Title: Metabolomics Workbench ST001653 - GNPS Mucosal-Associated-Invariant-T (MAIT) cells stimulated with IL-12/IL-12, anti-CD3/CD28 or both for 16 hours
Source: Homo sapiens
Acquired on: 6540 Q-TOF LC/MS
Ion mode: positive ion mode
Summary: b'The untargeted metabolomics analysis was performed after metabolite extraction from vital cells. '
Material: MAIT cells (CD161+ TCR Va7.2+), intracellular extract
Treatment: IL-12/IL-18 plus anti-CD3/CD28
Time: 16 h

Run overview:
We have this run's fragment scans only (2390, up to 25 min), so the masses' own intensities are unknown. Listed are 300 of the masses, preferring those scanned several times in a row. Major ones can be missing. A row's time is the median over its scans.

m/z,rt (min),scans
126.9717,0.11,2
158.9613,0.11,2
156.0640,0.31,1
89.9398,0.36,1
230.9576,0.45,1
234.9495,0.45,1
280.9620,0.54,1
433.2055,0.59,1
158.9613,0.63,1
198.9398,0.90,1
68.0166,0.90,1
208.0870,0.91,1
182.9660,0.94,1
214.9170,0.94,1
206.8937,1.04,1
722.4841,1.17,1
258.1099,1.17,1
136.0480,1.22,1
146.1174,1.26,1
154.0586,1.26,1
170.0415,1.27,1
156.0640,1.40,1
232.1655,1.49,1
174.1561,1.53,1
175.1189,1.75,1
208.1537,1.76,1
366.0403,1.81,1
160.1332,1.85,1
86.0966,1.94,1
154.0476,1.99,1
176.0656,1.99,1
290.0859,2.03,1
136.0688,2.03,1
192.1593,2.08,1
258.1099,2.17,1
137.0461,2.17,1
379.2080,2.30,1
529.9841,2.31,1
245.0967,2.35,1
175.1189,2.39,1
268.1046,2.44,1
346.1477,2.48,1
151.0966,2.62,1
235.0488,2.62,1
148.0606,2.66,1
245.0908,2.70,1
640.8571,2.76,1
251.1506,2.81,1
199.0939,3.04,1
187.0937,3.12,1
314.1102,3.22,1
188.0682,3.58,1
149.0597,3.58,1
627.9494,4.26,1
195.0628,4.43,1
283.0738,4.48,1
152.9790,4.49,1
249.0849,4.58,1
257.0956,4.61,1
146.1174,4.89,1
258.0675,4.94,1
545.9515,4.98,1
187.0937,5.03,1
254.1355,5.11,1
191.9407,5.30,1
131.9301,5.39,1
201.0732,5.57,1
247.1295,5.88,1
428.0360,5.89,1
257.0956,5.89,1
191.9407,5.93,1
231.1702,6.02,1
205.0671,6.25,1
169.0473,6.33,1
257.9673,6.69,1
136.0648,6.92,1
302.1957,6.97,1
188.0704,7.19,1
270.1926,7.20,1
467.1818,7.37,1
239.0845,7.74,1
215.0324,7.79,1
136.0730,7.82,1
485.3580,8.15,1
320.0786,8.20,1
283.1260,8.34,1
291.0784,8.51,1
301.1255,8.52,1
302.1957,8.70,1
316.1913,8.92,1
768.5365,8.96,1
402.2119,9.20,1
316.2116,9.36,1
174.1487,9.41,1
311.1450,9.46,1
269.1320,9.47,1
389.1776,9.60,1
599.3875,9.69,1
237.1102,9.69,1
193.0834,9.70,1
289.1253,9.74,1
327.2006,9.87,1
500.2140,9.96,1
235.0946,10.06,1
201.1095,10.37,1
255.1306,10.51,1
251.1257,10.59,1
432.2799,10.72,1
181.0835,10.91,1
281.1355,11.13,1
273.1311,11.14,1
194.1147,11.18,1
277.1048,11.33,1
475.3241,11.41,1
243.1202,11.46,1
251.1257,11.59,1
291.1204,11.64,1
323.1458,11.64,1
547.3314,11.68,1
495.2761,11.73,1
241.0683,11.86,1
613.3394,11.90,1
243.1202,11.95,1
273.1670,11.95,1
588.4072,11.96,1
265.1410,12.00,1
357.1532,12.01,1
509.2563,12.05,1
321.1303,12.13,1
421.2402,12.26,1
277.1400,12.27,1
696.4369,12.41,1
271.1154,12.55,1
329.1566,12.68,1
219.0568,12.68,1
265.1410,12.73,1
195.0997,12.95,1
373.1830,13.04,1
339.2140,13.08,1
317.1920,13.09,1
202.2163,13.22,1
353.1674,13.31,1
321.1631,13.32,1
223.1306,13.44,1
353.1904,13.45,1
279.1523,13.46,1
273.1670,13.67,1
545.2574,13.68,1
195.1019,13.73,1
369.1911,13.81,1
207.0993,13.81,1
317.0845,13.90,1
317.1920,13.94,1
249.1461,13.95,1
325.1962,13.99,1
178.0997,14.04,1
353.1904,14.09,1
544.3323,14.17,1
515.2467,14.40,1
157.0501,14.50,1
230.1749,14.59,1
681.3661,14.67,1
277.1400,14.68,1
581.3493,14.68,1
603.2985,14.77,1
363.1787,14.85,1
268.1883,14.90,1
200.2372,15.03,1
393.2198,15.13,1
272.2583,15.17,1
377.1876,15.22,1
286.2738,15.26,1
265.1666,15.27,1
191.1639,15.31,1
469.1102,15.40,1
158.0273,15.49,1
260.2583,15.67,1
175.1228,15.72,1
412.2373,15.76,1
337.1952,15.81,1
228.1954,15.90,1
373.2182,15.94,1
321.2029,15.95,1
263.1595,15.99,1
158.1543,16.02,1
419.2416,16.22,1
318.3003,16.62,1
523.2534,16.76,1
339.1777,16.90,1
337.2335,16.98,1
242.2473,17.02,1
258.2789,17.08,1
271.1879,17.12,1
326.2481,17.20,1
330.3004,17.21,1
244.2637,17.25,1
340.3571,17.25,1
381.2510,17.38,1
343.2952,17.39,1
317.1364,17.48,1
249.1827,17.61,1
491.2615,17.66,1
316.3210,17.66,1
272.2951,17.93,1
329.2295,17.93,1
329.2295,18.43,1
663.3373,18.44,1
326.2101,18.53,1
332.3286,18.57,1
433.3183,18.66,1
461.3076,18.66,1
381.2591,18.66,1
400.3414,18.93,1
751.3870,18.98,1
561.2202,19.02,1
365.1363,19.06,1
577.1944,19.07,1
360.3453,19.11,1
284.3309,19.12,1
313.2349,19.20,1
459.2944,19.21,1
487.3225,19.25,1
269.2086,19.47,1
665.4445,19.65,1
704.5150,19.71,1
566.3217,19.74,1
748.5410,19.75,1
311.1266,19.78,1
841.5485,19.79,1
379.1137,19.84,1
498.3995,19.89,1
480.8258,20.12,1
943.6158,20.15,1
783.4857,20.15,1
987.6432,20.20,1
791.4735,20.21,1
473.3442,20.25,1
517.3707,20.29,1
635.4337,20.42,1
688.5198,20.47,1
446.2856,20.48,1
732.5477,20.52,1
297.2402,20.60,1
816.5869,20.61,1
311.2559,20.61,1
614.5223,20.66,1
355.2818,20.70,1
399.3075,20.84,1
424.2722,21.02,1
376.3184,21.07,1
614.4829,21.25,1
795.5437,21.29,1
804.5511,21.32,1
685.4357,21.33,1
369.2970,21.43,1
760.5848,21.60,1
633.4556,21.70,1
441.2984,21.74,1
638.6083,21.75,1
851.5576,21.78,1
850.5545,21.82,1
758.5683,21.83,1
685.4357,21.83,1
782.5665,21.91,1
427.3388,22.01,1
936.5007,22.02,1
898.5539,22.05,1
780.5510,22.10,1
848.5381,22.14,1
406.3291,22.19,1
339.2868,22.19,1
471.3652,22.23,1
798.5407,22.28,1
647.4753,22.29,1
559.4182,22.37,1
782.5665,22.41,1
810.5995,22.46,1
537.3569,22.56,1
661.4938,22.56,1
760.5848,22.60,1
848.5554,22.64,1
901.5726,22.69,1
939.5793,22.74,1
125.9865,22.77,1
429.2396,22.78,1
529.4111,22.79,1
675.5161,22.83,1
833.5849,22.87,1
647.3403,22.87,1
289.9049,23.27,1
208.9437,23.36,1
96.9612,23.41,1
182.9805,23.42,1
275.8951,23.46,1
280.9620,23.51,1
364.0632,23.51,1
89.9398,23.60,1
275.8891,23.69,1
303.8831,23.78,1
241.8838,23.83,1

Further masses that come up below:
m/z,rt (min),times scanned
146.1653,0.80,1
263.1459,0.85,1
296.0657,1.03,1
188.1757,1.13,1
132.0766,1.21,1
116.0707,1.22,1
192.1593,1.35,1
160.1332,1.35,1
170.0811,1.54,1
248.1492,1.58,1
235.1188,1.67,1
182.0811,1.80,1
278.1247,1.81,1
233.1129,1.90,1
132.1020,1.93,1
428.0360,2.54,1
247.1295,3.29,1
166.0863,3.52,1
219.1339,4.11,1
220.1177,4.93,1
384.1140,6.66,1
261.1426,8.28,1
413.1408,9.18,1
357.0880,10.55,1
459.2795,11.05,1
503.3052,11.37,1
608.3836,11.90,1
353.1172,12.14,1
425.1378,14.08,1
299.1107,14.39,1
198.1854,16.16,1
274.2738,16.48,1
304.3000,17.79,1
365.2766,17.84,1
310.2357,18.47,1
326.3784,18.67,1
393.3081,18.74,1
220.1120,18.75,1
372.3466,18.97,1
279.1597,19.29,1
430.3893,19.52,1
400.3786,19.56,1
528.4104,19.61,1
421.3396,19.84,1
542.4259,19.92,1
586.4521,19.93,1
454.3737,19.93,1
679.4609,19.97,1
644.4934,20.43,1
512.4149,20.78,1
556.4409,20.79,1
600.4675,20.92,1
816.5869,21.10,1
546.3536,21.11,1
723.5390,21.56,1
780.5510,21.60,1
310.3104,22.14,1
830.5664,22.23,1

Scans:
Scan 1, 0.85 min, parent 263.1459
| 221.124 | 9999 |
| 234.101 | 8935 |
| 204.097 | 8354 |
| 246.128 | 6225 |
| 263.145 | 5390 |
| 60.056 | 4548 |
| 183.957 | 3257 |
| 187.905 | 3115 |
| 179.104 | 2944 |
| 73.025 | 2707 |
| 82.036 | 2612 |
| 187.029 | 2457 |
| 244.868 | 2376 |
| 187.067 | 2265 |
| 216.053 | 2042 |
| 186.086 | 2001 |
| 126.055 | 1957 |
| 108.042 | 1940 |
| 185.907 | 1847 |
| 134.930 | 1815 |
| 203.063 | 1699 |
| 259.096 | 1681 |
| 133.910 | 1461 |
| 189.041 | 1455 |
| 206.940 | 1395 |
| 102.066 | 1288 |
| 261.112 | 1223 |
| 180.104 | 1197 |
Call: Likely Streptidine, NC(N)=NC1C(O)C(O)C(O)C(N=C(N)N)C1O (C8H18N6O4, [M+H]+). Some main peaks are unassigned, so the spectrum may be mixed.

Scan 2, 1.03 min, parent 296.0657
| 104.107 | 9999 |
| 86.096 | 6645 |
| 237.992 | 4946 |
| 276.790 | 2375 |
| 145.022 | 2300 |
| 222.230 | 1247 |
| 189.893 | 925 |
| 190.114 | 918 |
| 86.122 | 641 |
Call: [M+K]+ of C8H20NO6P; best candidate, uncertain: Glycero-3-phosphocholine, C[N+](C)(C)CCOP(=O)([O-])OCC(O)CO. (p = 0.69).
Peak formulas, by exact mass:
- 86.096 C5H12N+
- 104.107 C5H14NO+ loss of C3H6KO5P
Candidates for C8H20NO6P [M+K]+, with the chance of each:
- Glycero-3-phosphocholine, C[N+](C)(C)CCOP(=O)([O-])OCC(O)CO (0.69)
- something else (0.31)

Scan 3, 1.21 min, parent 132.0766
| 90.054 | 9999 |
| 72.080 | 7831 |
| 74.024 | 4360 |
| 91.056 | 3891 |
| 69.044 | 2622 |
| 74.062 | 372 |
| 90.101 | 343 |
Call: [M+H]+ of C4H9N3O2; best candidate, uncertain: Creatine, CN(CC(=O)O)C(=N)N. (p = 0.69). Likely class: Carboxylic acids and derivatives.
Peak formulas, by exact mass:
- 69.044 C3H5N2+ loss of CH5NO2
- 74.024 C2H4NO2+ loss of C2H6N2
- 90.054 C3H8NO2+ loss of CH2N2
Candidates for C4H9N3O2 [M+H]+, with the chance of each:
- Creatine, CN(CC(=O)O)C(=N)N (0.69)
- something else (0.31)

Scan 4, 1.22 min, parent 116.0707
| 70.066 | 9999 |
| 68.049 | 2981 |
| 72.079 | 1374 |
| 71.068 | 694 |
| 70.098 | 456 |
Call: [M+H]+ of C5H9NO2; best candidate, uncertain: Proline, O=C(O)C1CCCN1. (p = 0.64). Likely class: Carboxylic acids and derivatives.
Peak formulas, by exact mass:
- 68.049 C4H6N+ loss of CH4O2
- 70.066 C4H8N+ loss of CH2O2
Candidates for C5H9NO2 [M+H]+, with the chance of each:
- Proline, O=C(O)C1CCCN1 (0.64)
- 2-imino-3-methylbutanoic acid, CC(C)C(=N)C(=O)O (0.04)
- 2-(prop-1-enylamino)acetic acid, CC=CNCC(=O)O (0.03)
- something else (0.29)

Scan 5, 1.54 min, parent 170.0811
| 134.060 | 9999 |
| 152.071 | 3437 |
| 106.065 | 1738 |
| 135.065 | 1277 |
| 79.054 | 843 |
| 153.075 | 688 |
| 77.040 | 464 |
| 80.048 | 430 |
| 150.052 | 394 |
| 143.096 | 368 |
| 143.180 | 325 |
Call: Likely pyridoxine, Cc1ncc(CO)c(CO)c1O (C8H11NO3, [M+H]+). (p = 0.90). Likely class: Pyridines and derivatives.
Peak formulas, by exact mass:
- 79.054 C6H7+ loss of C2H5NO3
- 106.065 C7H8N+ loss of CH2O2 + H2O
- 134.060 C8H8NO+ loss of 2 H2O
- 152.071 C8H10NO2+ loss of H2O
Candidates for C8H11NO3 [M+H]+, with the chance of each:
- pyridoxine, Cc1ncc(CO)c(CO)c1O (0.90)
- something else (0.10)

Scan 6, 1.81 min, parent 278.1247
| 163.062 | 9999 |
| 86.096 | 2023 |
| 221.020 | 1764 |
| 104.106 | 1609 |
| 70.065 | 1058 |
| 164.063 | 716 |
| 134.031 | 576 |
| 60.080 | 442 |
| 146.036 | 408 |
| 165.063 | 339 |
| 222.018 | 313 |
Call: Likely Queuine, Nc1nc2[nH]cc(CNC3C=CC(O)C3O)c2c(=O)[nH]1 (C12H15N5O3, [M+H]+). (p = 0.76). Likely class: Pyrrolopyrimidines.
Peak formulas, by exact mass:
- 60.080 C3H10N+
- 70.065 C4H8N+
- 86.096 C5H12N+ loss of C7H4N4O3
- 163.062 C7H7N4O+ from *Cc1c[nH]c2nc(N)[nH]c(=O)c12
Candidates for C12H15N5O3 [M+H]+, with the chance of each:
- Queuine, Nc1nc2[nH]cc(CNC3C=CC(O)C3O)c2c(=O)[nH]1 (0.76)
- something else (0.24)

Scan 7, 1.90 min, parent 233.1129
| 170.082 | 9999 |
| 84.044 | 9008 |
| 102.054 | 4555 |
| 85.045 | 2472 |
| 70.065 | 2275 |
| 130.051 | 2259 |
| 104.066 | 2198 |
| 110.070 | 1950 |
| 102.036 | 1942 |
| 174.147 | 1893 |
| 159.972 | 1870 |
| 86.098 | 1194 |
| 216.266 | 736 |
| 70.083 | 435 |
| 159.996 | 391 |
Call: Tentatively gamma-Glutamyl-2-aminobutyric acid, CCC(NC(=O)CCC(N)C(=O)O)C(=O)O or a related isomer (C9H16N2O5, [M+H]+). (p = 0.53). Likely class: Carboxylic acids and derivatives.
Peak formulas, by exact mass:
- 70.065 C4H8N+ loss of C5H9NO5
- 84.044 C4H6NO+ loss of C5H11NO4
- 130.051 C5H8NO3+ loss of C4H9NO2
- 170.082 C8H12NO3+ loss of CH5NO2
Candidates for C9H16N2O5 [M+H]+, with the chance of each:
- gamma-Glutamyl-2-aminobutyric acid, CCC(NC(=O)CCC(N)C(=O)O)C(=O)O (0.18)
- something else (0.82)

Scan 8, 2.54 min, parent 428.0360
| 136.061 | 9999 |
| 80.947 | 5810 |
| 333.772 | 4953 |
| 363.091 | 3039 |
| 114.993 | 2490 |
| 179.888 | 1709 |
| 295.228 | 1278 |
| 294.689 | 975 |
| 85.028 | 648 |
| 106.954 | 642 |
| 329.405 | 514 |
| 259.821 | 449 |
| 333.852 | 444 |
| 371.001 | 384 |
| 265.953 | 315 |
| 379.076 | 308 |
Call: Tentatively Adenosine 3',5'-diphosphate, Nc1ncnc2c1ncn2C1OC(COP(=O)(O)O)C(OP(=O)(O)O)C1O or a related isomer (C10H15N5O10P2, [M+H]+). Some main peaks are unassigned, so the spectrum may be mixed.

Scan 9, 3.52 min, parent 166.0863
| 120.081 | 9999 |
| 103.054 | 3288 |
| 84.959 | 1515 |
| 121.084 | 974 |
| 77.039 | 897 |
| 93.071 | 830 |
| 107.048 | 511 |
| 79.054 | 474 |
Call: [M+H]+ of Phenylalanine (C9H11NO2); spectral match. NC(Cc1ccccc1)C(=O)O. Compound class: Carboxylic acids and derivatives.
Peak formulas, by exact mass:
- 77.039 C6H5+ phenyl
- 79.054 C6H7+ from *c1ccccc1
- 93.071 C7H9+ from *Cc1ccccc1
- 103.054 C8H7+ loss of CH5NO2
- 107.048 C7H7O+ loss of C2H5NO
- 120.081 C8H10N+ phenylalanine immonium

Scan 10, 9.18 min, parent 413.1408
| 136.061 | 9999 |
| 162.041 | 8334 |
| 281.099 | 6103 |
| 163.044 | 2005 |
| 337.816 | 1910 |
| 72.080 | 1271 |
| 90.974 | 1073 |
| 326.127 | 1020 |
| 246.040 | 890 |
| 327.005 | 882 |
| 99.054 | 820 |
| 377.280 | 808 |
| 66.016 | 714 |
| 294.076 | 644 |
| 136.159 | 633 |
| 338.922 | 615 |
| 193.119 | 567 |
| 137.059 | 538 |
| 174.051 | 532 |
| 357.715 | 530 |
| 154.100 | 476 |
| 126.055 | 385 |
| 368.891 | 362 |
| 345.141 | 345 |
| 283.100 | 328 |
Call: Likely N6-Threonylcarbamoyladenosine, CC(O)C(NC(=O)Nc1ncnc2c1ncn2C1OC(CO)C(O)C1O)C(=O)O (C15H20N6O8, [M+H]+). (p = 0.73). Likely class: Purine nucleosides.
Peak formulas, by exact mass:
- 72.080 C4H10N+
- 162.041 C6H4N5O+
- 174.051 C5H8N3O4+
- 246.040 C12H8NO5+ loss of C3H13N5O3
- 281.099 C10H13N6O4+ from *n1cnc2c(NC(=O)NC(C(=O)O)C(C)O)ncnc21
Candidates for C15H20N6O8 [M+H]+, with the chance of each:
- N6-Threonylcarbamoyladenosine, CC(O)C(NC(=O)Nc1ncnc2c1ncn2C1OC(CO)C(O)C1O)C(=O)O (0.73)
- something else (0.27)

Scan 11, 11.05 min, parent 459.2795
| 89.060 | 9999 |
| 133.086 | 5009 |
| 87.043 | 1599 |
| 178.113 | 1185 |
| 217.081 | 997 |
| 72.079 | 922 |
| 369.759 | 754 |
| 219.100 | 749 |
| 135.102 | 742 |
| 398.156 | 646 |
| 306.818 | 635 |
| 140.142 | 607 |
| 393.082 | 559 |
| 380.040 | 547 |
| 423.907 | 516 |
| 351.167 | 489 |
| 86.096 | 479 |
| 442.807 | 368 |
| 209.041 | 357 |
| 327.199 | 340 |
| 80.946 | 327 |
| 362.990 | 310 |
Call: Likely decaethylene glycol, OCCOCCOCCOCCOCCOCCOCCOCCOCCOCCO (C20H42O11, [M+H]+). (p = 0.83). Likely class: Organooxygen compounds.
Peak formulas, by exact mass:
- 89.060 C4H9O2+ from *CCOCCO
- 133.086 C6H13O3+ from *CCOCCOCCO
- 135.102 C6H15O3+ from *CCOCCOCCO
Candidates for C20H42O11 [M+H]+, with the chance of each:
- decaethylene glycol, OCCOCCOCCOCCOCCOCCOCCOCCOCCOCCO (0.83)
- something else (0.17)

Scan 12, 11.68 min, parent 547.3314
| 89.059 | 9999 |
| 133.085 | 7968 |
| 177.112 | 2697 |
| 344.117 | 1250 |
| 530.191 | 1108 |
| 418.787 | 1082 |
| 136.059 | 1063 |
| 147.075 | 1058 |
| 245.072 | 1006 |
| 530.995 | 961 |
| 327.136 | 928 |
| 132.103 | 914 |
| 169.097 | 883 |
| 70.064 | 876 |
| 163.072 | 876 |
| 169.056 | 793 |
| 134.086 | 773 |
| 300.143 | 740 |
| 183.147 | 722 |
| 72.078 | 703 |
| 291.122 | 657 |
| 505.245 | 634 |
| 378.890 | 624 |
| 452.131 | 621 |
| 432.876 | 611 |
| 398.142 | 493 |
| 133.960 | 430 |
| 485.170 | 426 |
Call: Likely dodecaethylene glycol, OCCOCCOCCOCCOCCOCCOCCOCCOCCOCCOCCOCCO (C24H50O13, [M+H]+). (p = 0.83). Likely class: Organooxygen compounds.
Peak formulas, by exact mass:
- 89.059 C4H9O2+ from *CCOCCO
- 133.085 C6H13O3+ from *CCOCCOCCO
- 177.112 C8H17O4+ from *CCOCCOCCOCCO
- 291.122 C16H19O5+
Candidates for C24H50O13 [M+H]+, with the chance of each:
- dodecaethylene glycol, OCCOCCOCCOCCOCCOCCOCCOCCOCCOCCOCCOCCO (0.83)
- OCCOCCOCCOCCOCCOCCCCOCCOCCOCCOCCOCCOO (0.03)
- something else (0.14)

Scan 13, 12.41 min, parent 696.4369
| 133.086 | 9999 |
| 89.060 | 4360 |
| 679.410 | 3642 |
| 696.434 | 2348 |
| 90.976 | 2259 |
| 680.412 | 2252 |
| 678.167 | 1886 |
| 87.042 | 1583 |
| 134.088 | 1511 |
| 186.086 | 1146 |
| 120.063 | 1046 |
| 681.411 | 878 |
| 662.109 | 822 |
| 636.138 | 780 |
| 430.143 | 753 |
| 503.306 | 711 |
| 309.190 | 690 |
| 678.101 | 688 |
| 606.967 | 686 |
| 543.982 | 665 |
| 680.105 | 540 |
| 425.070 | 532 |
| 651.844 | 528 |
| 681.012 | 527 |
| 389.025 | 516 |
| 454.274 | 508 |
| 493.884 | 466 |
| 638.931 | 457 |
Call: Likely HO-PEG15-OH, OCCOCCOCCOCCOCCOCCOCCOCCOCCOCCOCCOCCOCCOCCOCCO (C30H62O16, [M+NH4]+). (p = 0.89).
Peak formulas, by exact mass:
- 89.060 C4H9O2+ from *CCOCCO
- 133.086 C6H13O3+ from *CCOCCOCCO
- 309.190 C14H29O7+ from *CCOCCOCCOCCOCCOCCOCCO
- 503.306 C22H47O12+ from *OCCOCCOCCOCCOCCOCCOCCOCCOCCOCCOCCO
- 679.410 C30H63O16+ loss of NH3
- 696.434 C30H66NO16+ precursor
Candidates for C30H62O16 [M+NH4]+, with the chance of each:
- HO-PEG15-OH, OCCOCCOCCOCCOCCOCCOCCOCCOCCOCCOCCOCCOCCOCCOCCO (0.89)
- something else (0.11)

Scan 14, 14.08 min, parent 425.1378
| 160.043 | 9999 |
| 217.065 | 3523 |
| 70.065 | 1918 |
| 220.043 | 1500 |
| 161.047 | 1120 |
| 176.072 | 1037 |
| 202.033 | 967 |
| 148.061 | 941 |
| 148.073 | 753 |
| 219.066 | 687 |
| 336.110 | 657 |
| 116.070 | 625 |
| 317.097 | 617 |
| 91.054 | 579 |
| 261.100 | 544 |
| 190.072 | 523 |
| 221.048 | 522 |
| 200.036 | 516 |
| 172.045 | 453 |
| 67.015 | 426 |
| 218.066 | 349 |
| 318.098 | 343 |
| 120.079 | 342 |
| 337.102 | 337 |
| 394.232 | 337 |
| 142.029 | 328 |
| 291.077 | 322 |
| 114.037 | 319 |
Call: Tentatively Furbucillin, CC(C)CC(OC(=O)c1ccco1)C(=O)NC1C(=O)N2C1SC(C)(C)C2C(=O)O or a related isomer (C19H24N2O7S, [M+H]+). This scan alone may not settle the call. (p = 0.66).
Peak formulas, by exact mass:
- 70.065 C4H8N+
- 91.054 C7H7+
- 116.070 C5H10NO2+
- 160.043 C6H10NO2S+
- 172.045 C3H10NO7+
- 190.072 C7H12NO5+
- 217.065 C16H9O+
- 219.066 C12H11O4+
- 220.043 C11H10NO2S+
- 317.097 C16H17N2O3S+ loss of C3H8O4
- 336.110 C13H22NO7S+ loss of C6H3N

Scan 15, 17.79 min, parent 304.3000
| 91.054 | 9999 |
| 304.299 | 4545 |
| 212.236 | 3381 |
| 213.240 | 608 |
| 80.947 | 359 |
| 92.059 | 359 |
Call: Benzododecinium, CCCCCCCCCCCC[N+](C)(C)Cc1ccccc1 or a close isomer (C21H38N, [M]+). (p = 0.96). Likely class: Benzene and substituted derivatives.
Peak formulas, by exact mass:
- 91.054 C7H7+
- 212.236 C14H30N+ loss of C7H8
- 304.299 C21H38N+ precursor

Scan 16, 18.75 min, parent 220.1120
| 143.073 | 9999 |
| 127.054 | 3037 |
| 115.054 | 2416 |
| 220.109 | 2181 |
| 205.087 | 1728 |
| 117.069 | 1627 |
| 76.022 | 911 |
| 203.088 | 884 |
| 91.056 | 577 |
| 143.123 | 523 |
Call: [M+H]+ of C16H13N; best candidate, uncertain: N-Phenyl-1-naphthylamine, c1ccc(Nc2cccc3ccccc23)cc1. (p = 0.53).
Peak formulas, by exact mass:
- 115.054 C9H7+ loss of C7H7N
- 117.069 C9H9+ loss of C7H5N
- 127.054 C10H7+ loss of C6H7N
- 143.073 C10H9N+•
Candidates for C16H13N [M+H]+, with the chance of each:
- N-Phenyl-1-naphthylamine, c1ccc(Nc2cccc3ccccc23)cc1 (0.53)
- N-Phenyl-2-naphthylamine, c1ccc(Nc2ccc3ccccc3c2)cc1 (0.28)
- C1=CC(=CNc2ccc3ccccc3c2)C=C1 (0.04)
- something else (0.15)

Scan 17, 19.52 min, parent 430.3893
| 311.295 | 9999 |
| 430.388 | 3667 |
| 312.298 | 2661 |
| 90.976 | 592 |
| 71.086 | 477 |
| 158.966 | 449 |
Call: Tentatively bis(2-hydroxyethyl)-methyl-(2-octadecanoyloxyethyl)azanium, CCCCCCCCCCCCCCCCCC(=O)OCC[N+](C)(CCO)CCO or a related isomer (C25H52NO4, [M]+). (p = 0.60).
Peak formulas, by exact mass:
- 71.086 C5H11+
- 311.295 C20H39O2+ loss of C5H13NO2
- 430.388 C25H52NO4+ precursor

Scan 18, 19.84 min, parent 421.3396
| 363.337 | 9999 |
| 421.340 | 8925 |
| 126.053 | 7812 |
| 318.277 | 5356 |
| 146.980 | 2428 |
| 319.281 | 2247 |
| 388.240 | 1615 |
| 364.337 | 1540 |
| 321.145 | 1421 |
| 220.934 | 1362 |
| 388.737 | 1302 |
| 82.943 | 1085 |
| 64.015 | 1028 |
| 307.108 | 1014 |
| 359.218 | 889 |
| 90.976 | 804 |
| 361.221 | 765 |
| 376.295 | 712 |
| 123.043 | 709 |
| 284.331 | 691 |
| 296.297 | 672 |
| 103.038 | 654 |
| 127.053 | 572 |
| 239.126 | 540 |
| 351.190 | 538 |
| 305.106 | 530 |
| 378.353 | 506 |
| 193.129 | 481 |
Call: Tentatively pendecamaine, CCCCCCCCCCCCCCCC(=O)NCCC[N+](C)(C)CC(=O)[O-] or a related isomer (C23H46N2O3, [M+Na]+). This scan alone may not settle the call. (p = 0.61).
Peak formulas, by exact mass:
- 64.015 C2H3NNa+
- 123.043 C5H8NaO2+
- 126.053 C4H9NNaO2+
- 284.331 C19H42N+ loss of C4H4NNaO3
- 318.277 C19H37NNaO+ loss of C4H9NO2
- 363.337 C23H43N2O+
- 421.340 C23H46N2NaO3+ precursor

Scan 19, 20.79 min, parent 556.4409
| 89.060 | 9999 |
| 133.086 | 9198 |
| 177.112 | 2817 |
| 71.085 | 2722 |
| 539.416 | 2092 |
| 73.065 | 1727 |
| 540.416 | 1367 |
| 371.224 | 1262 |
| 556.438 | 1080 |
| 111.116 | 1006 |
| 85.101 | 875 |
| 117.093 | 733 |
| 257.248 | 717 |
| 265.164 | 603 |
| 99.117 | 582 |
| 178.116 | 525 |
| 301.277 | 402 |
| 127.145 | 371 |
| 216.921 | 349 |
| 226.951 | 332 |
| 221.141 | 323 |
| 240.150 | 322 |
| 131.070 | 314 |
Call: Tentatively Octaethylene glycol monododecyl ether, CCCCCCCCCCCCOCCOCCOCCOCCOCCOCCOCCOCCO or a related isomer (C28H58O9, [M+NH4]+). (p = 0.55). Likely class: Organooxygen compounds.
Peak formulas, by exact mass:
- 71.085 C5H11+
- 73.065 C4H9O+
- 85.101 C6H13+
- 89.060 C4H9O2+
- 99.117 C7H15+
- 133.086 C6H13O3+
- 177.112 C8H17O4+
- 257.248 C16H33O2+
- 265.164 C12H25O6+
- 539.416 C28H59O9+ loss of NH3
- 556.438 C28H62NO9+ precursor

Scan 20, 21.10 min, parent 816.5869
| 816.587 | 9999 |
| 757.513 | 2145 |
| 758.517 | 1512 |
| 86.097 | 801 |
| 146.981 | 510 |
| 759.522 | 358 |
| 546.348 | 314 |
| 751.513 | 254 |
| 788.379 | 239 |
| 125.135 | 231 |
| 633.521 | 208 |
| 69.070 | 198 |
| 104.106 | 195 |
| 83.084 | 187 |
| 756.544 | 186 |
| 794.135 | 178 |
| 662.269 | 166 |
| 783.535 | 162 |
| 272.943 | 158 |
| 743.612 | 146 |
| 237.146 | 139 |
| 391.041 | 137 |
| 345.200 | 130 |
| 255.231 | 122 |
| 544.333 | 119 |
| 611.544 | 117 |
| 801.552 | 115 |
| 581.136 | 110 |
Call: Probably PC O-38:5, C46H84NO7P, as [M+Na]+.

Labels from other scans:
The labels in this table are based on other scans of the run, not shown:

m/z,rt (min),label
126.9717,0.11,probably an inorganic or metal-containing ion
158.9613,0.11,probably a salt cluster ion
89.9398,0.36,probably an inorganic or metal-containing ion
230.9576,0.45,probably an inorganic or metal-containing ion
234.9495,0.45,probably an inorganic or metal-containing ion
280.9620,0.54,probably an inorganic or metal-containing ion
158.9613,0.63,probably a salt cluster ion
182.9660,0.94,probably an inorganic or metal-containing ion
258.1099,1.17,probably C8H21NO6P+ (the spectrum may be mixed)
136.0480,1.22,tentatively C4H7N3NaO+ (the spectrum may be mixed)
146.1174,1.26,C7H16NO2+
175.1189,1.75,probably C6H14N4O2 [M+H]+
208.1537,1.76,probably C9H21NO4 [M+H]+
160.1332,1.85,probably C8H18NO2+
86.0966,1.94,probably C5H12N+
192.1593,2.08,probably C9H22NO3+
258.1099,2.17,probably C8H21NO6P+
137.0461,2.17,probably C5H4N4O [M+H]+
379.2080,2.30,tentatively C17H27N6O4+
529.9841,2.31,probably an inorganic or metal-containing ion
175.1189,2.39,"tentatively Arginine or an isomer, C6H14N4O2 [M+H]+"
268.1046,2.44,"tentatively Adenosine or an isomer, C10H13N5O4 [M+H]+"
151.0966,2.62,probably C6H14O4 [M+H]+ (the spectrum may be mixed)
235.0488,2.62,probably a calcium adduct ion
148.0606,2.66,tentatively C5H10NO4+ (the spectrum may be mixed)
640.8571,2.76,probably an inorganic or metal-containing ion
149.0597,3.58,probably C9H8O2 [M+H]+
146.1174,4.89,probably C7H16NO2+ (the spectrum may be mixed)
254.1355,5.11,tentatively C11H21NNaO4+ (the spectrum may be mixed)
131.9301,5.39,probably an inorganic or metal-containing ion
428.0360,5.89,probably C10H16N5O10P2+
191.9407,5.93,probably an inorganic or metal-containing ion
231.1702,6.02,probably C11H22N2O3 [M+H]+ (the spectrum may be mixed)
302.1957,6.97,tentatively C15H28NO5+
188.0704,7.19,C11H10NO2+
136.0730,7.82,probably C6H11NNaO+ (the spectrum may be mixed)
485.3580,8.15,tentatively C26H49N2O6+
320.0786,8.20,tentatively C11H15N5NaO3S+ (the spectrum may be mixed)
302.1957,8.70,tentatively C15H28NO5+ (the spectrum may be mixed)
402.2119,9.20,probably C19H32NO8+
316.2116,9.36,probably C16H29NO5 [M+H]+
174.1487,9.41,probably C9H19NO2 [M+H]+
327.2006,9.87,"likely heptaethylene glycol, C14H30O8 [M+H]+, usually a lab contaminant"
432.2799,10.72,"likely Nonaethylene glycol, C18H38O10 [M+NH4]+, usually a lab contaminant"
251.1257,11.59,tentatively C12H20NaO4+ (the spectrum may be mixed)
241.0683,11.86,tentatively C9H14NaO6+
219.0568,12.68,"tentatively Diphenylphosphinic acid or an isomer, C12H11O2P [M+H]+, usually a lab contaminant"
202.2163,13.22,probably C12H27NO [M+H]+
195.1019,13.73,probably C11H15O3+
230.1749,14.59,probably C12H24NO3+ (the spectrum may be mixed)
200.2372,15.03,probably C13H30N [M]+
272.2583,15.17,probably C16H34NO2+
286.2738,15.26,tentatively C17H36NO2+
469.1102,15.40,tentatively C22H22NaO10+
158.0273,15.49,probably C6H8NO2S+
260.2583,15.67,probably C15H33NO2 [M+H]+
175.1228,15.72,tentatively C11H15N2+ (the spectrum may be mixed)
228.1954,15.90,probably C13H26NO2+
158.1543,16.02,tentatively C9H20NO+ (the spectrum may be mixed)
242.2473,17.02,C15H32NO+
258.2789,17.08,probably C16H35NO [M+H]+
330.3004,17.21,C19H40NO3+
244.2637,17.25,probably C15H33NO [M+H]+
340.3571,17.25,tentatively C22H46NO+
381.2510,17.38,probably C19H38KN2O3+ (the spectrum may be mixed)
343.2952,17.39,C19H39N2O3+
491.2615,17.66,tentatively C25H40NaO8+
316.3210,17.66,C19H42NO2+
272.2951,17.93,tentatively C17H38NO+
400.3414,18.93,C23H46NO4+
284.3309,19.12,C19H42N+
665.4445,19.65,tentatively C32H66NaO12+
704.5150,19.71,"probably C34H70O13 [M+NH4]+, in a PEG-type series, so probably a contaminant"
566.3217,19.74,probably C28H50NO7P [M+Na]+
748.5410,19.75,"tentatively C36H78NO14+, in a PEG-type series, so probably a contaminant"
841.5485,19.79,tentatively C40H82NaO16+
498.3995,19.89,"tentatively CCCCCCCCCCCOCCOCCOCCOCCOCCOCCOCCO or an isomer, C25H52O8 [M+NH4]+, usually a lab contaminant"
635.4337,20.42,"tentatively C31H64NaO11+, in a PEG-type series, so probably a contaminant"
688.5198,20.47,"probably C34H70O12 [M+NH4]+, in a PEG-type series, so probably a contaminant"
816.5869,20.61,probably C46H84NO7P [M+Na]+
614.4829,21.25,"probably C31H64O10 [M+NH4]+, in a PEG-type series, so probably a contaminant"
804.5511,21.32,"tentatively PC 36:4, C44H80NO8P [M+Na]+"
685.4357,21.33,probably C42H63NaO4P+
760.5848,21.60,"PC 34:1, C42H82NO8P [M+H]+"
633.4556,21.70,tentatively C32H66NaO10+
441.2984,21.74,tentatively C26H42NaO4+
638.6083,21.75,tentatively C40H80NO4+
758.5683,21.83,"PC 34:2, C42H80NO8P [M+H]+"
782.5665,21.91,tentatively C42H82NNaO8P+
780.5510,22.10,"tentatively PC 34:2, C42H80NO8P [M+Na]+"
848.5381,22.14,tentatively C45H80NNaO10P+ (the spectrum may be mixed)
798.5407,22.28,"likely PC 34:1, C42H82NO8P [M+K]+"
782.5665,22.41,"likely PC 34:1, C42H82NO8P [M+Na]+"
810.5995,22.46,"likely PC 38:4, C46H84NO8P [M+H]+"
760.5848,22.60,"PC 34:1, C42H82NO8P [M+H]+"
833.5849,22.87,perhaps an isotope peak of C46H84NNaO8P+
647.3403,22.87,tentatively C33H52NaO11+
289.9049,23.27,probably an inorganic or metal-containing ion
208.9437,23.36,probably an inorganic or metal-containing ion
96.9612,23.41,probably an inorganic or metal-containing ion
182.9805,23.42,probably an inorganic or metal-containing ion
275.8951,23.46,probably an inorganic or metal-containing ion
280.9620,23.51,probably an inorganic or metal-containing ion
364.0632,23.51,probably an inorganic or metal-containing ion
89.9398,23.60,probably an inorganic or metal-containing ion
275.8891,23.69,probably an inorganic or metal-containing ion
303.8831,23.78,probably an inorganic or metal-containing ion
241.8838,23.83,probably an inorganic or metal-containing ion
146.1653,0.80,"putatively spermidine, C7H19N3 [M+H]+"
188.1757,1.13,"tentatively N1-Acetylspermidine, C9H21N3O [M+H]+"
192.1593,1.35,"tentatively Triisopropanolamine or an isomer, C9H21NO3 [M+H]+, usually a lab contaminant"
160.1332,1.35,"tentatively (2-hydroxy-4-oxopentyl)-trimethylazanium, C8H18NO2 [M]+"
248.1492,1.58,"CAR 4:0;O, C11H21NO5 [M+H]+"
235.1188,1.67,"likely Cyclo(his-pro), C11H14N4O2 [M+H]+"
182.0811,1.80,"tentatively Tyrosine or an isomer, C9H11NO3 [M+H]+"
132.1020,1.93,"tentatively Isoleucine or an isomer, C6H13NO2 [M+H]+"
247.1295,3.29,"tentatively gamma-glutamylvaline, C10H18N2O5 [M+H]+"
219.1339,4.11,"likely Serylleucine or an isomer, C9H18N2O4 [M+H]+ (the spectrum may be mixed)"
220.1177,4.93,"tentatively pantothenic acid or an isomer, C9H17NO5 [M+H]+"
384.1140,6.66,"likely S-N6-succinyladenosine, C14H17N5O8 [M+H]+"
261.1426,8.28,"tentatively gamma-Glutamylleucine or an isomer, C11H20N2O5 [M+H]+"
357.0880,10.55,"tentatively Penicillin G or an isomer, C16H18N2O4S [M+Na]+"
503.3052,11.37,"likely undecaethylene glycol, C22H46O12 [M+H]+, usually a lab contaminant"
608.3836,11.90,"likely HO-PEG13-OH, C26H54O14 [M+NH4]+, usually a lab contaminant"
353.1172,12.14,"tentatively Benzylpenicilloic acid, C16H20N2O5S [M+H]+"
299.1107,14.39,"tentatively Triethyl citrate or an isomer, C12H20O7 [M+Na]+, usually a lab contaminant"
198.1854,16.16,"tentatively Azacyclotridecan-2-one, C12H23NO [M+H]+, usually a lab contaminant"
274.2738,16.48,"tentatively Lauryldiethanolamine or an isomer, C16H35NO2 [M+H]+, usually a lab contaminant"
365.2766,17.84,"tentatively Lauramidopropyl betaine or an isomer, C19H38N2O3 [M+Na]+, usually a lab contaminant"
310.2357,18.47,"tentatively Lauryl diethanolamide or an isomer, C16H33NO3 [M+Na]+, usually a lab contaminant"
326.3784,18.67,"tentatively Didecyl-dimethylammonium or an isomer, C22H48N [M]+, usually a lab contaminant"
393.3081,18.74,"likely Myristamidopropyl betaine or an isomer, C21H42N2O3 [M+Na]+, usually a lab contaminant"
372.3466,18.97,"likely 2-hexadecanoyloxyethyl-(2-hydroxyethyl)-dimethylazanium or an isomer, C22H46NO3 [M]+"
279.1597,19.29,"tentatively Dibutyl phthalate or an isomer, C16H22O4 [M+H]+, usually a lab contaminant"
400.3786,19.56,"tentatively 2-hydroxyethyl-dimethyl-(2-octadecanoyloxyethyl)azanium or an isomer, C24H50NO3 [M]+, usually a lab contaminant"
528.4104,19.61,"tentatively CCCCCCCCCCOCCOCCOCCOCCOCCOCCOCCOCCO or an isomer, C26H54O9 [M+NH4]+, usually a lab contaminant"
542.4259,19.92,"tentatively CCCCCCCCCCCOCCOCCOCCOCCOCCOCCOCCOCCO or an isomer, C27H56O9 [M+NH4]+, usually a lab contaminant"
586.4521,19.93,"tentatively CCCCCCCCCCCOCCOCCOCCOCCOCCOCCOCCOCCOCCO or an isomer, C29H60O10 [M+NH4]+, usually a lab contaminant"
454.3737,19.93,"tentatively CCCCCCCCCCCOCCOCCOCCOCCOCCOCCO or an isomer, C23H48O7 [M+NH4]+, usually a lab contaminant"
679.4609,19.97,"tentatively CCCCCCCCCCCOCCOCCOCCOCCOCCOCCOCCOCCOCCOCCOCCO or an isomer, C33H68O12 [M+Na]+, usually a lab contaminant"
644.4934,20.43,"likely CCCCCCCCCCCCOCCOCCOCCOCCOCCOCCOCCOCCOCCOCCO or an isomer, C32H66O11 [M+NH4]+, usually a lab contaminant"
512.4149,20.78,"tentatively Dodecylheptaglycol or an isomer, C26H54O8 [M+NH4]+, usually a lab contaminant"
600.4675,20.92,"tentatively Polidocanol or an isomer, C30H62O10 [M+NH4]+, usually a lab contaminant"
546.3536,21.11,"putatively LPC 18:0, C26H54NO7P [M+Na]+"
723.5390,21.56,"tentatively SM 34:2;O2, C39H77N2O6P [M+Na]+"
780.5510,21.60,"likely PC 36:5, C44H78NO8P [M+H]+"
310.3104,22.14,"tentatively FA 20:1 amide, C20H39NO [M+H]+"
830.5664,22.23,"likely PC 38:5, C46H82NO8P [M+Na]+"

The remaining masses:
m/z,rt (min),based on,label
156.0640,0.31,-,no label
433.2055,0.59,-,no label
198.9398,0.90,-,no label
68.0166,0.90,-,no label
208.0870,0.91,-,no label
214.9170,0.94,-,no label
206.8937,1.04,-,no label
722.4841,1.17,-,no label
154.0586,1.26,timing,probably [M+Na]+ of the molecule that gives 132.0766 (tentatively Creatine)
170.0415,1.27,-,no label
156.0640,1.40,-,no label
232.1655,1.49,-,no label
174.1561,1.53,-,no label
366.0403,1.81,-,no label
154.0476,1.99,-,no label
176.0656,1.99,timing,probably [M+2Na-H]+ of the molecule that gives 132.1020 (tentatively Isoleucine or an isomer)
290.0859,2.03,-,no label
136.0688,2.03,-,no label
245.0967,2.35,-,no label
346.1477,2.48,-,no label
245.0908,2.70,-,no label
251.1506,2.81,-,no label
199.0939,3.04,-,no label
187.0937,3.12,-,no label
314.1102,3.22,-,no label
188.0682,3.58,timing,probably [M+Na]+ of the molecule that gives 166.0863 (putatively Phenylalanine)
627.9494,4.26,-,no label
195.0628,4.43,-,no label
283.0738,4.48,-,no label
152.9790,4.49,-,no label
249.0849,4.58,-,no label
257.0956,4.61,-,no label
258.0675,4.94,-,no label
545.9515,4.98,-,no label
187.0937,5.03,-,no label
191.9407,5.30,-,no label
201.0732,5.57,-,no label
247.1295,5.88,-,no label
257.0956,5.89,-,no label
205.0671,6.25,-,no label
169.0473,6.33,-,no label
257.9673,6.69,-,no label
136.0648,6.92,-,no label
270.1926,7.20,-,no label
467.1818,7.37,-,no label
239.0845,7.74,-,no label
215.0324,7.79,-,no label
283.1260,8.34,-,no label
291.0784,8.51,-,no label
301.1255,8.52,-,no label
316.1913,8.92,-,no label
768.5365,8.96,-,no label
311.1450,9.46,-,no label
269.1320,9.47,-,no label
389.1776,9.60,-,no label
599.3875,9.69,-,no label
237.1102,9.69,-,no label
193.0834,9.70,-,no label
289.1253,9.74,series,"probably a PEG-type polymer or detergent, one of a series 44.026 Da apart in neutral mass"
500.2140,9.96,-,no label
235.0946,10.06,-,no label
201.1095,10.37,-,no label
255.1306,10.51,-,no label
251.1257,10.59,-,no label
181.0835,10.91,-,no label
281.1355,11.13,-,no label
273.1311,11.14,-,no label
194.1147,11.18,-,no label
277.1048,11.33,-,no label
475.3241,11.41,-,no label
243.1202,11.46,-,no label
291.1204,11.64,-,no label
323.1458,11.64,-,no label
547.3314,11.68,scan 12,"likely dodecaethylene glycol, C24H50O13 [M+H]+, usually a lab contaminant"
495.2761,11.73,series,"probably a PEG-type polymer or detergent, one of a series 44.026 Da apart in neutral mass"
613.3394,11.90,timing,"probably [M+Na]+ of the molecule that gives 608.3836 (likely HO-PEG13-OH), usually a lab contaminant"
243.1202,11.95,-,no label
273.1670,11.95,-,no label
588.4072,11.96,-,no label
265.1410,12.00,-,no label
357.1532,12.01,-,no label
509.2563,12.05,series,"probably a PEG-type polymer or detergent, one of a series 44.026 Da apart in neutral mass"
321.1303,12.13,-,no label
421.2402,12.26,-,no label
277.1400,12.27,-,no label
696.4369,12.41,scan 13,"likely HO-PEG15-OH, C30H62O16 [M+NH4]+, usually a lab contaminant"
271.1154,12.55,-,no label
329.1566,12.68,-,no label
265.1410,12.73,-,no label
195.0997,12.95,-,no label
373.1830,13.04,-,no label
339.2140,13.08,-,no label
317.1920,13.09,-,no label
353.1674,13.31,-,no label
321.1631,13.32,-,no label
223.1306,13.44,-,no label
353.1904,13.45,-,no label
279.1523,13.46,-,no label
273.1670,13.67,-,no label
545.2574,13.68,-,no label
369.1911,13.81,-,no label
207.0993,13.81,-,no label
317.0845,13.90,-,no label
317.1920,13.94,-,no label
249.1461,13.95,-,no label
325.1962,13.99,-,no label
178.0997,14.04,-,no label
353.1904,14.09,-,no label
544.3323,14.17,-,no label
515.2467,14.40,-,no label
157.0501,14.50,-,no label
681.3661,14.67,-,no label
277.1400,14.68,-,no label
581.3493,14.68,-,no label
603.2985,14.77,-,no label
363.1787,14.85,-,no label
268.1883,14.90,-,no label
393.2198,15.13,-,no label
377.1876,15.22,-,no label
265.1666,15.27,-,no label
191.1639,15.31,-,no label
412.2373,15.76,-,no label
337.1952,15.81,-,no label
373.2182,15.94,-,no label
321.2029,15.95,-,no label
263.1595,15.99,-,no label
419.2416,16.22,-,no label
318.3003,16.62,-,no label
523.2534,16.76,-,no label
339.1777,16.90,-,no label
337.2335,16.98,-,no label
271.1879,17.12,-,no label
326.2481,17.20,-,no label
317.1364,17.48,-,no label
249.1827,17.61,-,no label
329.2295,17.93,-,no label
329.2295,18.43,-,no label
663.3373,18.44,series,"probably a PEG-type polymer or detergent, one of a series 44.026 Da apart in neutral mass"
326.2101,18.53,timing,"probably [M+K]+ of the molecule that gives 310.2357 (tentatively Lauryl diethanolamide or an isomer), usually a lab contaminant"
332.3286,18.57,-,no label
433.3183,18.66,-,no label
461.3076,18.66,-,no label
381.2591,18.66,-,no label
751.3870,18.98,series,"probably a PEG-type polymer or detergent, one of a series 44.026 Da apart in neutral mass"
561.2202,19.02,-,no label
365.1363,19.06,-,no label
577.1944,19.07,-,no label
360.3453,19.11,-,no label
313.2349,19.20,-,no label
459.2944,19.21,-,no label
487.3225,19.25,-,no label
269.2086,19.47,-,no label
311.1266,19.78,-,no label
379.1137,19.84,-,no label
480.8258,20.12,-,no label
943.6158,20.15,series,"probably a PEG-type polymer or detergent, one of a series 44.026 Da apart in neutral mass"
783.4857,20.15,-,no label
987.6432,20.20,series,"probably a PEG-type polymer or detergent, one of a series 44.026 Da apart in neutral mass"
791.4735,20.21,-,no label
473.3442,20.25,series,"probably a PEG-type polymer or detergent, one of a series 44.026 Da apart in neutral mass"
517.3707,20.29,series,"probably a PEG-type polymer or detergent, one of a series 44.026 Da apart in neutral mass"
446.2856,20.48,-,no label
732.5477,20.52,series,"probably a PEG-type polymer or detergent, one of a series 44.026 Da apart in neutral mass"
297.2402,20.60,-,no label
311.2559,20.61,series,"probably a PEG-type polymer or detergent, one of a series 44.026 Da apart in neutral mass"
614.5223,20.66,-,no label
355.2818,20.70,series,"probably a PEG-type polymer or detergent, one of a series 44.026 Da apart in neutral mass"
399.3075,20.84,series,"probably a PEG-type polymer or detergent, one of a series 44.026 Da apart in neutral mass"
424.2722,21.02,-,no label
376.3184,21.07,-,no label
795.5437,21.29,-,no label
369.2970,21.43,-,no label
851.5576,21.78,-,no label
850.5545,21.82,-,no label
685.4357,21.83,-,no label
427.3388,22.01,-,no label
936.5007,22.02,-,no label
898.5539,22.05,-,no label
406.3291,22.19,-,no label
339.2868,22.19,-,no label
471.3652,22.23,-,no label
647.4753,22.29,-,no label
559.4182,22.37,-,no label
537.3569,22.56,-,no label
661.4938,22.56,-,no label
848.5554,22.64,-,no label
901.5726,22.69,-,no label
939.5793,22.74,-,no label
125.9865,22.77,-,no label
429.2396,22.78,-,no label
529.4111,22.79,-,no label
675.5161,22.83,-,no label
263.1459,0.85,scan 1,"likely Streptidine, C8H18N6O4 [M+H]+ (the spectrum may be mixed)"
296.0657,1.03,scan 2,"tentatively Glycero-3-phosphocholine, C8H20NO6P [M+K]+"
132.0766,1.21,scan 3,"tentatively Creatine, C4H9N3O2 [M+H]+"
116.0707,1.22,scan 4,"tentatively Proline, C5H9NO2 [M+H]+"
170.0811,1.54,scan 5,"likely pyridoxine, C8H11NO3 [M+H]+"
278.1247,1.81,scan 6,"likely Queuine, C12H15N5O3 [M+H]+"
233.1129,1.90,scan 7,"tentatively gamma-Glutamyl-2-aminobutyric acid or an isomer, C9H16N2O5 [M+H]+"
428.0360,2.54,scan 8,"tentatively Adenosine 3',5'-diphosphate or an isomer, C10H15N5O10P2 [M+H]+ (the spectrum may be mixed)"
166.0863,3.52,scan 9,"putatively Phenylalanine, C9H11NO2 [M+H]+"
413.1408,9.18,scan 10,"likely N6-Threonylcarbamoyladenosine, C15H20N6O8 [M+H]+"
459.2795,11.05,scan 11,"likely decaethylene glycol, C20H42O11 [M+H]+, usually a lab contaminant"
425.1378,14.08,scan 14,"tentatively Furbucillin or an isomer, C19H24N2O7S [M+H]+"
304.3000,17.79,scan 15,"Benzododecinium or an isomer, C21H38N [M]+, usually a lab contaminant"
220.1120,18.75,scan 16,"tentatively N-Phenyl-1-naphthylamine, C16H13N [M+H]+, usually a lab contaminant"
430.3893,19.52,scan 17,"tentatively bis(2-hydroxyethyl)-methyl-(2-octadecanoyloxyethyl)azanium or an isomer, C25H52NO4 [M]+, usually a lab contaminant"
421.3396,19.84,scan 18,"tentatively pendecamaine or an isomer, C23H46N2O3 [M+Na]+, usually a lab contaminant"
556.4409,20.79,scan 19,"tentatively Octaethylene glycol monododecyl ether or an isomer, C28H58O9 [M+NH4]+, usually a lab contaminant"
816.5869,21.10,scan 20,"likely PC O-38:5, C46H84NO7P [M+Na]+"

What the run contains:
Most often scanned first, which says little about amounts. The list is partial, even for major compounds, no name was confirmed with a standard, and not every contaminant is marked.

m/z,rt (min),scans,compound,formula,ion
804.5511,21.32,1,tentatively PC 36:4,C44H80NO8P,[M+Na]+
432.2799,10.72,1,"likely Nonaethylene glycol, usually a lab contaminant",C18H38O10,[M+NH4]+
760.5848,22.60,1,PC 34:1,C42H82NO8P,[M+H]+
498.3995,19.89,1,"tentatively CCCCCCCCCCCOCCOCCOCCOCCOCCOCCOCCO or an isomer, usually a lab contaminant",C25H52O8,[M+NH4]+
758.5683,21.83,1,PC 34:2,C42H80NO8P,[M+H]+
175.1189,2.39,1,tentatively Arginine or an isomer,C6H14N4O2,[M+H]+
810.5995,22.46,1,likely PC 38:4,C46H84NO8P,[M+H]+
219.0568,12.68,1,"tentatively Diphenylphosphinic acid or an isomer, usually a lab contaminant",C12H11O2P,[M+H]+
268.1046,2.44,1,tentatively Adenosine or an isomer,C10H13N5O4,[M+H]+
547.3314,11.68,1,"likely dodecaethylene glycol, usually a lab contaminant",C24H50O13,[M+H]+
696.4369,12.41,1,"likely HO-PEG15-OH, usually a lab contaminant",C30H62O16,[M+NH4]+
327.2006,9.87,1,"likely heptaethylene glycol, usually a lab contaminant",C14H30O8,[M+H]+
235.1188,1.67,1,likely Cyclo(his-pro),C11H14N4O2,[M+H]+
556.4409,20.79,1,"tentatively Octaethylene glycol monododecyl ether or an isomer, usually a lab contaminant",C28H58O9,[M+NH4]+
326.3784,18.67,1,"tentatively Didecyl-dimethylammonium or an isomer, usually a lab contaminant",C22H48N,[M]+
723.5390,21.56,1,tentatively SM 34:2;O2,C39H77N2O6P,[M+Na]+
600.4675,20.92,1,"tentatively Polidocanol or an isomer, usually a lab contaminant",C30H62O10,[M+NH4]+
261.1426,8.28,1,tentatively gamma-Glutamylleucine or an isomer,C11H20N2O5,[M+H]+
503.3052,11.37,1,"likely undecaethylene glycol, usually a lab contaminant",C22H46O12,[M+H]+
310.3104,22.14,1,tentatively FA 20:1 amide,C20H39NO,[M+H]+
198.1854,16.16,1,"tentatively Azacyclotridecan-2-one, usually a lab contaminant",C12H23NO,[M+H]+
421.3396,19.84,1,"tentatively pendecamaine or an isomer, usually a lab contaminant",C23H46N2O3,[M+Na]+
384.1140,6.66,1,likely S-N6-succinyladenosine,C14H17N5O8,[M+H]+
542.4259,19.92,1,"tentatively CCCCCCCCCCCOCCOCCOCCOCCOCCOCCOCCOCCO or an isomer, usually a lab contaminant",C27H56O9,[M+NH4]+
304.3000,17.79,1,"Benzododecinium or an isomer, usually a lab contaminant",C21H38N,[M]+
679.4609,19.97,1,"tentatively CCCCCCCCCCCOCCOCCOCCOCCOCCOCCOCCOCCOCCOCCOCCO or an isomer, usually a lab contaminant",C33H68O12,[M+Na]+
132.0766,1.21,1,tentatively Creatine,C4H9N3O2,[M+H]+
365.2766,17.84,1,"tentatively Lauramidopropyl betaine or an isomer, usually a lab contaminant",C19H38N2O3,[M+Na]+
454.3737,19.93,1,"tentatively CCCCCCCCCCCOCCOCCOCCOCCOCCOCCO or an isomer, usually a lab contaminant",C23H48O7,[M+NH4]+
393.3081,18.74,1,"likely Myristamidopropyl betaine or an isomer, usually a lab contaminant",C21H42N2O3,[M+Na]+
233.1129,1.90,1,tentatively gamma-Glutamyl-2-aminobutyric acid or an isomer,C9H16N2O5,[M+H]+
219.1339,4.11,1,likely Serylleucine or an isomer (the spectrum may be mixed),C9H18N2O4,[M+H]+
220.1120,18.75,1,"tentatively N-Phenyl-1-naphthylamine, usually a lab contaminant",C16H13N,[M+H]+
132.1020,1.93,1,tentatively Isoleucine or an isomer,C6H13NO2,[M+H]+
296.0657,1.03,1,tentatively Glycero-3-phosphocholine,C8H20NO6P,[M+K]+
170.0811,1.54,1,likely pyridoxine,C8H11NO3,[M+H]+
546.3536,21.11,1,putatively LPC 18:0,C26H54NO7P,[M+Na]+
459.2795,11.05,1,"likely decaethylene glycol, usually a lab contaminant",C20H42O11,[M+H]+
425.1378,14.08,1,tentatively Furbucillin or an isomer,C19H24N2O7S,[M+H]+
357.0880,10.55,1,tentatively Penicillin G or an isomer,C16H18N2O4S,[M+Na]+
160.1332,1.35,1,tentatively (2-hydroxy-4-oxopentyl)-trimethylazanium,C8H18NO2,[M]+
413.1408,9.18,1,likely N6-Threonylcarbamoyladenosine,C15H20N6O8,[M+H]+
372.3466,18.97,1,likely 2-hexadecanoyloxyethyl-(2-hydroxyethyl)-dimethylazanium or an isomer,C22H46NO3,[M]+
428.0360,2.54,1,"tentatively Adenosine 3',5'-diphosphate or an isomer (the spectrum may be mixed)",C10H15N5O10P2,[M+H]+
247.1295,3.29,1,tentatively gamma-glutamylvaline,C10H18N2O5,[M+H]+
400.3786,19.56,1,"tentatively 2-hydroxyethyl-dimethyl-(2-octadecanoyloxyethyl)azanium or an isomer, usually a lab contaminant",C24H50NO3,[M]+
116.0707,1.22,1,tentatively Proline,C5H9NO2,[M+H]+
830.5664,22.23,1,likely PC 38:5,C46H82NO8P,[M+Na]+
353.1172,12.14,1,tentatively Benzylpenicilloic acid,C16H20N2O5S,[M+H]+
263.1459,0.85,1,likely Streptidine (the spectrum may be mixed),C8H18N6O4,[M+H]+
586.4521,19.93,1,"tentatively CCCCCCCCCCCOCCOCCOCCOCCOCCOCCOCCOCCOCCO or an isomer, usually a lab contaminant",C29H60O10,[M+NH4]+
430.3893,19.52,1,"tentatively bis(2-hydroxyethyl)-methyl-(2-octadecanoyloxyethyl)azanium or an isomer, usually a lab contaminant",C25H52NO4,[M]+
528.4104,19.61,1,"tentatively CCCCCCCCCCOCCOCCOCCOCCOCCOCCOCCOCCO or an isomer, usually a lab contaminant",C26H54O9,[M+NH4]+
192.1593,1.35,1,"tentatively Triisopropanolamine or an isomer, usually a lab contaminant",C9H21NO3,[M+H]+
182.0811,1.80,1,tentatively Tyrosine or an isomer,C9H11NO3,[M+H]+
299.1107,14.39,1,"tentatively Triethyl citrate or an isomer, usually a lab contaminant",C12H20O7,[M+Na]+
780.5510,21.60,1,likely PC 36:5,C44H78NO8P,[M+H]+
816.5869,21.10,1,likely PC O-38:5,C46H84NO7P,[M+Na]+
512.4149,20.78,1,"tentatively Dodecylheptaglycol or an isomer, usually a lab contaminant",C26H54O8,[M+NH4]+
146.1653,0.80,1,putatively spermidine,C7H19N3,[M+H]+
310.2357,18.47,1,"tentatively Lauryl diethanolamide or an isomer, usually a lab contaminant",C16H33NO3,[M+Na]+
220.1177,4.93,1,tentatively pantothenic acid or an isomer,C9H17NO5,[M+H]+
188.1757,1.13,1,tentatively N1-Acetylspermidine,C9H21N3O,[M+H]+
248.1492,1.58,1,CAR 4:0;O,C11H21NO5,[M+H]+
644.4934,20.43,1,"likely CCCCCCCCCCCCOCCOCCOCCOCCOCCOCCOCCOCCOCCOCCO or an isomer, usually a lab contaminant",C32H66O11,[M+NH4]+
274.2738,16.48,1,"tentatively Lauryldiethanolamine or an isomer, usually a lab contaminant",C16H35NO2,[M+H]+
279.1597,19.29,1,"tentatively Dibutyl phthalate or an isomer, usually a lab contaminant",C16H22O4,[M+H]+
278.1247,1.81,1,likely Queuine,C12H15N5O3,[M+H]+
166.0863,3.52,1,putatively Phenylalanine,C9H11NO2,[M+H]+
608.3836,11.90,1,"likely HO-PEG13-OH, usually a lab contaminant",C26H54O14,[M+NH4]+